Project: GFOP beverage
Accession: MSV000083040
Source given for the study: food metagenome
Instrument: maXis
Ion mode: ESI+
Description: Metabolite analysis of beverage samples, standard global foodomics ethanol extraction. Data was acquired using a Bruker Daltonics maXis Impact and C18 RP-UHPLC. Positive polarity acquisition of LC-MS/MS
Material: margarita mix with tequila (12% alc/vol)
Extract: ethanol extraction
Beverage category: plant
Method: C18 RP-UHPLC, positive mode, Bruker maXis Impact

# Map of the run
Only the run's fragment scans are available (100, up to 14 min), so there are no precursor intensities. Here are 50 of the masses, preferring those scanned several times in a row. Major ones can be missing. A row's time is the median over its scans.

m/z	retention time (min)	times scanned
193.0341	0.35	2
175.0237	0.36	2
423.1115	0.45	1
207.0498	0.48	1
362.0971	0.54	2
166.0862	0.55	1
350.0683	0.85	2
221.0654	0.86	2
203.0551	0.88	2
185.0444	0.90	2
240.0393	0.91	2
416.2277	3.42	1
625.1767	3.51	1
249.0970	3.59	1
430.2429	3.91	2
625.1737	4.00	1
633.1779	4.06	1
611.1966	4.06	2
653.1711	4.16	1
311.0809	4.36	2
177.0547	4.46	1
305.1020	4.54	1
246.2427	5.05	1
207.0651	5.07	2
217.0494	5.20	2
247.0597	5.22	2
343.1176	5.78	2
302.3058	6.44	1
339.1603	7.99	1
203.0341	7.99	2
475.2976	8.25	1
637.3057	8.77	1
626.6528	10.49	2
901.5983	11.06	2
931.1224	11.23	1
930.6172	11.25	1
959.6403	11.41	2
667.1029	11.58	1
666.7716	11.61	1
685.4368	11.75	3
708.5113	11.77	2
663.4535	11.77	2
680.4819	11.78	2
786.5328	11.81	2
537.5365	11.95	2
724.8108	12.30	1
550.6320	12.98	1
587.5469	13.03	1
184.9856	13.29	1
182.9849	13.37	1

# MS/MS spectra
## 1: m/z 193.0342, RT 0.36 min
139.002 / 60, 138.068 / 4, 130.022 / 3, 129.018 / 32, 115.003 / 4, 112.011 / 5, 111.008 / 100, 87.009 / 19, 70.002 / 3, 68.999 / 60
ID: Citric acid, C6H8O7, [M+H]+, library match (level 2). SMILES O=C(O)CC(O)(CC(=O)O)C(=O)O. Compound class: Carboxylic acids and derivatives.
Fragment ions:
- 111.008: C5H3O3+
- 115.003: C4H3O4+ loss of C2H6O3
- 129.018: C5H5O4+ loss of CH2O2 + H2O

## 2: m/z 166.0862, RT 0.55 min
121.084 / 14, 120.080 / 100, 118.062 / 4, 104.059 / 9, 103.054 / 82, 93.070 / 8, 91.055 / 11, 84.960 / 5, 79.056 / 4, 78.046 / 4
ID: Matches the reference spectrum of Phenylalanine. Formula C9H11NO2, ion [M+H]+, structure C(c1ccccc1)C(N)C(=O)O. (Organic acids and derivatives > Carboxylic acids and derivatives).
Fragment ions:
- 91.055: C7H7+ benzyl/tropylium
- 93.070: C7H9+ loss of C2H3NO2
- 103.054: C8H7+ loss of CH5NO2
- 120.080: C8H10N+ phenylalanine immonium

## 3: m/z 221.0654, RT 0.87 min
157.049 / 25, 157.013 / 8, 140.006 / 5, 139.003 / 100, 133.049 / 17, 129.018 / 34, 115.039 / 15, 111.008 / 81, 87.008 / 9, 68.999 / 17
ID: C8H13O7+; most likely C8H12O7 as [M+H]+. No structure assigned. Estimated probability 1.00. Class: Carboxylic acids and derivatives.
Chance of each structure for C8H12O7 [M+H]+:
- 40% 2-(2-ethoxy-2-oxoethyl)-2-hydroxybutanedioic acid, CCOC(=O)CC(O)(CC(=O)O)C(=O)O
- 4% Citronensauredimethylester, COC(=O)CC(O)(CC(=O)OC)C(=O)O
- 3% 3-ethoxycarbonyl-3-hydroxypentanedioic acid, CCOC(=O)C(O)(CC(=O)O)CC(=O)O
- 53% other
Fragment ions:
- 87.008: C3H3O3+ loss of C5H10O4
- 111.008: C5H3O3+
- 115.039: C5H7O3+ loss of C3H6O4
- 129.018: C5H5O4+ loss of C3H8O3
- 133.049: C5H9O4+ loss of C3H4O3
- 157.013: C6H5O5+
- 157.049: C7H9O4+ loss of CH2O2 + H2O

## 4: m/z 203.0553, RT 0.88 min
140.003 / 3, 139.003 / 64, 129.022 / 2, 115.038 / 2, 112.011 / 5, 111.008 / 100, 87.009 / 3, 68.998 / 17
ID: Elutes with scan 3, and together they fit one molecule, C8H12O7, as [M+H]+ there and [M+H-H2O]+ here. So this ion is probably C8H11O6+.
Fragment ions:
- 111.008: C5H3O3+ loss of C3H8O3

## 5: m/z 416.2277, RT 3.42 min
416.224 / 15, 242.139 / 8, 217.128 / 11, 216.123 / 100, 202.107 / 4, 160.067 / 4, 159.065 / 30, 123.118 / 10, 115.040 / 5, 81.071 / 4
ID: C20H34NO8+; most likely C20H33NO8 as [M+H]+. No structure assigned. Estimated probability 0.98.
Chance of each structure for C20H33NO8 [M+H]+:
- 17% COC(=O)CCC(=O)OCCN1C(C)(C)CC(OC(=O)CCC(=O)O)CC1(C)C (in silico)
- 83% other
Fragment ions:
- 81.071: C6H9+
- 159.065: C7H11O4+
- 202.107: C9H16NO4+
- 216.123: C10H18NO4+
- 242.139: C12H20NO4+ loss of C8H14O4
- 416.224: precursor

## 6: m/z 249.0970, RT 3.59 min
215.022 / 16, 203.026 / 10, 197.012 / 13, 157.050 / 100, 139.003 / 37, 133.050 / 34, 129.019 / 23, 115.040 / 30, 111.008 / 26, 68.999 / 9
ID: C10H17O7+; most likely C10H16O7 as [M+H]+. No structure assigned. Estimated probability 0.93. Class: Carboxylic acids and derivatives. This scan alone may not settle the call.
Chance of each structure for C10H16O7 [M+H]+:
- 27% 5-ethoxy-3-ethoxycarbonyl-3-hydroxy-5-oxopentanoic acid, CCOC(=O)CC(O)(CC(=O)O)C(=O)OCC
- 26% CCOC(=O)CC(O)(CC(=O)OCC)C(=O)O
- 5% 2-ethoxy-2-(2-ethoxy-2-oxoethyl)butanedioic acid, CCOC(=O)CC(CC(=O)O)(OCC)C(=O)O
- 42% other
Fragment ions:
- 111.008: C5H3O3+
- 115.040: C5H7O3+ loss of C5H10O4
- 129.019: C5H5O4+ loss of C5H12O3
- 133.050: C5H9O4+ loss of C5H8O3
- 157.050: C7H9O4+ loss of C3H8O3

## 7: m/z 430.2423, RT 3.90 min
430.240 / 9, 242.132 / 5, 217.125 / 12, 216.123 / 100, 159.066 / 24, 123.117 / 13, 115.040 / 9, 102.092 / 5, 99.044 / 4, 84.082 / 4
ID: [M+H]+ of C21H35NO8, probably COC(=O)CCC(=O)OCCN1C(C)(C)CC(OC(=O)CCC(=O)OC)CC1(C)C. Estimated probability 0.78. Class: Carboxylic acids and derivatives.
Chance of each structure for C21H35NO8 [M+H]+:
- 78% COC(=O)CCC(=O)OCCN1C(C)(C)CC(OC(=O)CCC(=O)OC)CC1(C)C
- 22% other
Fragment ions:
- 99.044: C5H7O2+
- 102.092: C5H12NO+
- 115.040: C5H7O3+
- 123.117: C9H15+
- 159.066: C7H11O4+
- 216.123: C10H18NO4+
- 430.240: precursor

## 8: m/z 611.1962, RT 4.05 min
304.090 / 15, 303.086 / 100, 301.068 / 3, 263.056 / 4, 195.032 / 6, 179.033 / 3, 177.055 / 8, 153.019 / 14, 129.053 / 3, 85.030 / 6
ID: [M+H]+ of C28H34O15; probably Hesperidin, COc1ccc(C2CC(=O)c3c(O)cc(OC4OC(COC5OC(C)C(O)C(O)C5O)C(O)C(O)C4O)cc3O2)cc1O or a near isomer. Estimated probability 0.74. Class: Flavonoids. Another ion of the same compound would help confirm this.
Fragment ions:
- 177.055: C10H9O3+
- 303.086: C16H15O6+

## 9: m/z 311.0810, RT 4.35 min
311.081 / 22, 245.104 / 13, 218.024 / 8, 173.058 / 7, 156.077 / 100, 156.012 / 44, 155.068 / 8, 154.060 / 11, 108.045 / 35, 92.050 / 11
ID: [M+H]+ of C12H14N4O4S, probably Sulfadimethoxine, COc1cc(NS(=O)(=O)c2ccc(N)cc2)nc(OC)n1. Estimated probability 0.79. Class: Benzene and substituted derivatives.
Chance of each structure for C12H14N4O4S [M+H]+:
- 79% Sulfadimethoxine, COc1cc(NS(=O)(=O)c2ccc(N)cc2)nc(OC)n1
- 9% sulphamoprine, COc1cc(OC)nc(NS(=O)(=O)c2ccc(N)cc2)n1
- 5% Sulfadoxine, COc1ncnc(NS(=O)(=O)c2ccc(N)cc2)c1OC
- 7% other
Fragment ions:
- 92.050: C6H6N+
- 108.045: C6H6NO+
- 156.012: C6H6NO2S+ loss of C6H9N3O2
- 156.077: C6H10N3O2+ loss of C6H5NO2S
- 218.024: C6H8N3O4S+ loss of C6H7N
- 245.104: C12H13N4O2+ loss of H2O2S
- 311.081: precursor

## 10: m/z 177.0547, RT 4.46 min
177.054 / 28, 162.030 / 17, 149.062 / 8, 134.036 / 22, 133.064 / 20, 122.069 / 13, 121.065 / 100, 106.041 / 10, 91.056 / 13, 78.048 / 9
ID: Level 2: herniarin | C10H8O3 | [M+H]+ | COc1ccc2ccc(=O)oc2c1. (Phenylpropanoids and polyketides > Coumarins and derivatives).
Fragment ions:
- 121.065: C8H9O+ loss of C2O2
- 134.036: C8H6O2+•
- 177.054: precursor

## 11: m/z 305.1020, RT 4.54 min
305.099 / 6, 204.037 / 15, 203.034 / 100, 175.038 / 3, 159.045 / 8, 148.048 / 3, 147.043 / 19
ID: C16H16O6, seen as [M+H]+. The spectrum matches Oxypeucedanin, CC(C)(O)C(O)COc1c2ccoc2cc2oc(=O)ccc12 (MSI level 2). Belongs to Phenylpropanoids and polyketides > Coumarins and derivatives.
Fragment ions:
- 159.045: C10H7O2+ loss of C6H10O4
- 175.038: C10H7O3+ loss of C6H10O3
- 203.034: C11H7O4+ loss of C5H10O2
- 305.099: precursor

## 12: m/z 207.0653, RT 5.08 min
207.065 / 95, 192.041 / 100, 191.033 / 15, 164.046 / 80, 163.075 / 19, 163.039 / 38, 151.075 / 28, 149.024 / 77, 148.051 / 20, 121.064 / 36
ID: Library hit: Citropten; C11H10O4; [M+H]+; COc1cc(OC)c2ccc(=O)oc2c1. (Phenylpropanoids and polyketides / Coumarins and derivatives).
Fragment ions:
- 121.064: C8H9O+ loss of C3H2O3
- 149.024: C8H5O3+ loss of C3H6O
- 151.075: C9H11O2+ loss of C2O2
- 163.039: C9H7O3+ loss of C2H4O
- 163.075: C10H11O2+ loss of CO2
- 164.046: C9H8O3+•
- 191.033: C10H7O4+ loss of CH4
- 192.041: C10H8O4+•
- 207.065: precursor

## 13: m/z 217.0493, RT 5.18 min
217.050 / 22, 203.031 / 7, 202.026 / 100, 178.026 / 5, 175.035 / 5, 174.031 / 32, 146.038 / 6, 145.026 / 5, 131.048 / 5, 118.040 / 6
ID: Level 2: Bergapten | C12H8O4 | [M+H]+ | COc1c2ccoc2cc2oc(=O)ccc12 The spectrum does not separate it from methoxsalen (COc1c2occc2cc2ccc(=O)oc12). Belongs to Phenylpropanoids and polyketides / Coumarins and derivatives.
Fragment ions:
- 174.031: C10H6O3+•
- 202.026: C11H6O4+•
- 217.050: precursor

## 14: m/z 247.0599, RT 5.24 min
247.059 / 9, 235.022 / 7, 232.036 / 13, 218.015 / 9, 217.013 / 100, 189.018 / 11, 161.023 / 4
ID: Level 2: Isopimpinellin | C13H10O5 | [M+H]+ | COc1c2ccoc2c(OC)c2oc(=O)ccc12. (Phenylpropanoids and polyketides > Coumarins and derivatives).
Fragment ions:
- 161.023: C9H5O3+ loss of C4H6O2
- 232.036: C12H8O5+•
- 247.059: precursor

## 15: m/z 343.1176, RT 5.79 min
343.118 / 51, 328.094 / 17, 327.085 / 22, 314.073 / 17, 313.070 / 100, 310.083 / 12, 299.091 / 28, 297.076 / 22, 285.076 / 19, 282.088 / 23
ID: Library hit: Scutellarein tetramethyl ether; C19H18O6; [M+H]+; COc1ccc(-c2cc(=O)c3c(OC)c(OC)c(OC)cc3o2)cc1. Compound class: Phenylpropanoids and polyketides > Flavonoids.
Fragment ions:
- 285.076: C16H13O5+ loss of C3H6O
- 297.076: C17H13O5+ loss of C2H6O
- 299.091: C17H15O5+ loss of C2H4O
- 310.083: C18H14O5+•
- 313.070: C17H13O6+ loss of C2H6
- 327.085: C18H15O6+ loss of CH4
- 328.094: C18H16O6+•
- 343.118: precursor

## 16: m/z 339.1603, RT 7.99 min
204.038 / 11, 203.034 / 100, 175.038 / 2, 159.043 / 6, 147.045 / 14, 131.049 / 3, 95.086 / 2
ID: [M+H]+ of C21H22O4, probably Bergamottin, CC(C)=CCCC(C)=CCOc1c2ccoc2cc2oc(=O)ccc12. Estimated probability 0.72.
Chance of each structure for C21H22O4 [M+H]+:
- 72% Bergamottin, CC(C)=CCCC(C)=CCOc1c2ccoc2cc2oc(=O)ccc12
- 28% other
Fragment ions:
- 147.045: C9H7O2+ loss of C12H16O2
- 159.043: C10H7O2+ loss of C11H16O2
- 203.034: C11H7O4+ loss of C10H16

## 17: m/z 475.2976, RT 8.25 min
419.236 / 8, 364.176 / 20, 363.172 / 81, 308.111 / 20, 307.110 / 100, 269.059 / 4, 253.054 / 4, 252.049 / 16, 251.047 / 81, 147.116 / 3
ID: C28H44O4P+; most likely C28H43O4P as [M+H]+. No structure assigned. Estimated probability 0.90. Class: Organic phosphoric acids and derivatives.
Fragment ions:
- 251.047: C12H12O4P+
- 307.110: C16H20O4P+ loss of C12H24
- 363.172: C20H28O4P+ loss of C8H16
- 419.236: C24H36O4P+ loss of C4H8

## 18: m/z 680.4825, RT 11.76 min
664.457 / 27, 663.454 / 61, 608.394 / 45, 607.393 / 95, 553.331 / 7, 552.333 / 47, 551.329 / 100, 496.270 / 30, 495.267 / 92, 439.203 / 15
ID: [M+NH4]+ of C42H63O4P, probably Tris(2,4-di-tert-butylphenyl)phosphate, CC(C)(C)c1ccc(OP(=O)(Oc2ccc(C(C)(C)C)cc2C(C)(C)C)Oc2ccc(C(C)(C)C)cc2C(C)(C)C)c(C(C)(C)C)c1. Estimated probability 0.80. Class: Organic phosphoric acids and derivatives.
Chance of each structure for C42H63O4P [M+NH4]+:
- 80% Tris(2,4-di-tert-butylphenyl)phosphate, CC(C)(C)c1ccc(OP(=O)(Oc2ccc(C(C)(C)C)cc2C(C)(C)C)Oc2ccc(C(C)(C)C)cc2C(C)(C)C)c(C(C)(C)C)c1
- 20% other
Fragment ions:
- 439.203: C26H32O4P+
- 495.267: C30H40O4P+ loss of C12H27N
- 551.329: C34H48O4P+ loss of C8H19N
- 607.393: C38H56O4P+ loss of C4H11N
- 663.454: C42H64O4P+ loss of NH3

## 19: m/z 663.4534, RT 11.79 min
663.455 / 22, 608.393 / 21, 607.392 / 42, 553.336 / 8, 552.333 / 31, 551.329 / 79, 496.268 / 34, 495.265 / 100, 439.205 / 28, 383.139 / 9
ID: Elutes with scan 18, and together they fit one molecule, C42H63O4P, as [M+NH4]+ there and [M+H]+ here. Level 2: Tris(2,4-di-tert-butylphenyl)phosphate | C42H63O4P | [M+H]+ | CC(C)(C)c1ccc(OP(=O)(Oc2ccc(C(C)(C)C)cc2C(C)(C)C)Oc2ccc(C(C)(C)C)cc2C(C)(C)C)c(C(C)(C)C)c1. Compound class: Organic acids and derivatives > Organic phosphoric acids and derivatives.
Fragment ions:
- 439.205: C26H32O4P+
- 495.265: C30H40O4P+ loss of C12H24
- 551.329: C34H48O4P+ loss of C8H16
- 607.392: C38H56O4P+ loss of C4H8
- 663.455: precursor

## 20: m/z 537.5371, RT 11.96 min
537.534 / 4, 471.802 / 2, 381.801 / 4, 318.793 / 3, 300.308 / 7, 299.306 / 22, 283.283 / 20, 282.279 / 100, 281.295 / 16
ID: Tentatively N-[2-(hexadecanoylamino)ethyl]hexadecanamide, CCCCCCCCCCCCCCCC(=O)NCCNC(=O)CCCCCCCCCCCCCCC or a related isomer (C34H68N2O2, [M+H]+). Estimated probability 0.60. Class: Fatty Acyls. This scan alone may not settle the call.
Fragment ions:
- 281.295: C18H37N2+
- 282.279: C18H36NO+
- 299.306: C18H39N2O+
- 537.534: precursor

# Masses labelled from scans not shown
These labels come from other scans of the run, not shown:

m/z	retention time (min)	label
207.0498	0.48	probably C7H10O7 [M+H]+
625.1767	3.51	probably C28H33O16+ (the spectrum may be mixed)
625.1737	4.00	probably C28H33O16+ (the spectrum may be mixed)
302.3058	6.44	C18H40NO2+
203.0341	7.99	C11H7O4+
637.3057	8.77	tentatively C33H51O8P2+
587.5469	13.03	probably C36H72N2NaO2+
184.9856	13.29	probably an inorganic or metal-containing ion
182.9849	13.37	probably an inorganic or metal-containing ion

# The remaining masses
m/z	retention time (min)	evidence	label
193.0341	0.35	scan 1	putatively Citric acid, C6H8O7 [M+H]+
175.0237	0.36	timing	probably [M+H-H2O]+ of the molecule that gives 193.0341 (putatively Citric acid)
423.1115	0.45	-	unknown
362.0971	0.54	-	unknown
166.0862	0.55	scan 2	putatively Phenylalanine, C9H11NO2 [M+H]+
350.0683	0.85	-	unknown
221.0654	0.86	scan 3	probably C8H12O7 [M+H]+
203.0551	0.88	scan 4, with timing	probably [M+H-H2O]+ of the molecule that gives 221.0654 (C8H12O7)
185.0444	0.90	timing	probably [M+H-2H2O]+ of the molecule that gives 221.0654 (C8H12O7)
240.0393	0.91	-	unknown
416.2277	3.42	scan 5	probably C20H33NO8 [M+H]+
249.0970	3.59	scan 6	probably C10H16O7 [M+H]+
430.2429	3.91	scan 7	likely COC(=O)CCC(=O)OCCN1C(C)(C)CC(OC(=O)CCC(=O)OC)CC1(C)C, C21H35NO8 [M+H]+, usually a lab contaminant
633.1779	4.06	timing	probably [M+Na]+ of the molecule that gives 611.1966 (likely Hesperidin or an isomer)
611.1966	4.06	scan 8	likely Hesperidin or an isomer, C28H34O15 [M+H]+
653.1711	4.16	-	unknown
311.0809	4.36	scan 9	likely Sulfadimethoxine, C12H14N4O4S [M+H]+, often an added standard
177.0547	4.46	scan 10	putatively herniarin, C10H8O3 [M+H]+
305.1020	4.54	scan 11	putatively Oxypeucedanin, C16H16O6 [M+H]+
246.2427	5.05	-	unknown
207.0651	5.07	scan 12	putatively Citropten, C11H10O4 [M+H]+
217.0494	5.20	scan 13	putatively Bergapten or an isomer, C12H8O4 [M+H]+
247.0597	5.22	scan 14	putatively Isopimpinellin, C13H10O5 [M+H]+
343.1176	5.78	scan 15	putatively Scutellarein tetramethyl ether, C19H18O6 [M+H]+
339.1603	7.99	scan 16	likely Bergamottin, C21H22O4 [M+H]+
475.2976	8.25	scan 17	probably C28H43O4P [M+H]+
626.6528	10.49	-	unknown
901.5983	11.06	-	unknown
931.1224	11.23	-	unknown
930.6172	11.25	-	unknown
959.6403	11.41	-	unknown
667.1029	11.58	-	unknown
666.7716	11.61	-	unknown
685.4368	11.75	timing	probably [M+Na]+ of the molecule that gives 663.4535 (putatively Tris(2,4-di-tert-butylphenyl)phosphate), usually a lab contaminant
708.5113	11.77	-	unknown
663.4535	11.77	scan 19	putatively Tris(2,4-di-tert-butylphenyl)phosphate, C42H63O4P [M+H]+, usually a lab contaminant
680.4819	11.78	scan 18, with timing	probably [M+NH4]+ of the molecule that gives 663.4535 (putatively Tris(2,4-di-tert-butylphenyl)phosphate), usually a lab contaminant
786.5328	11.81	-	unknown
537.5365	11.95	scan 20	tentatively N-[2-(hexadecanoylamino)ethyl]hexadecanamide or an isomer, C34H68N2O2 [M+H]+, usually a lab contaminant
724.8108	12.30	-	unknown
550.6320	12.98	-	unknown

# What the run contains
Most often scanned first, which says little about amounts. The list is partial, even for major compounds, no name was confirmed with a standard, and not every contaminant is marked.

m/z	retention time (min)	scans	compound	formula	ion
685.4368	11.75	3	putatively Tris(2,4-di-tert-butylphenyl)phosphate, usually a lab contaminant	C42H63O4P	probably [M+Na]+
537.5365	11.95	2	tentatively N-[2-(hexadecanoylamino)ethyl]hexadecanamide or an isomer, usually a lab contaminant	C34H68N2O2	[M+H]+
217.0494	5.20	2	putatively Bergapten or an isomer	C12H8O4	[M+H]+
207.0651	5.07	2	putatively Citropten	C11H10O4	[M+H]+
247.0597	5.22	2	putatively Isopimpinellin	C13H10O5	[M+H]+
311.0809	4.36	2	likely Sulfadimethoxine, often an added standard	C12H14N4O4S	[M+H]+
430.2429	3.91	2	likely COC(=O)CCC(=O)OCCN1C(C)(C)CC(OC(=O)CCC(=O)OC)CC1(C)C, usually a lab contaminant	C21H35NO8	[M+H]+
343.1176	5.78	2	putatively Scutellarein tetramethyl ether	C19H18O6	[M+H]+
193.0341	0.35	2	putatively Citric acid	C6H8O7	[M+H]+
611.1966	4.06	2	likely Hesperidin or an isomer	C28H34O15	[M+H]+
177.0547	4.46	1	putatively herniarin	C10H8O3	[M+H]+
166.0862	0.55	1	putatively Phenylalanine	C9H11NO2	[M+H]+
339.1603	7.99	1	likely Bergamottin	C21H22O4	[M+H]+
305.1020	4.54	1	putatively Oxypeucedanin	C16H16O6	[M+H]+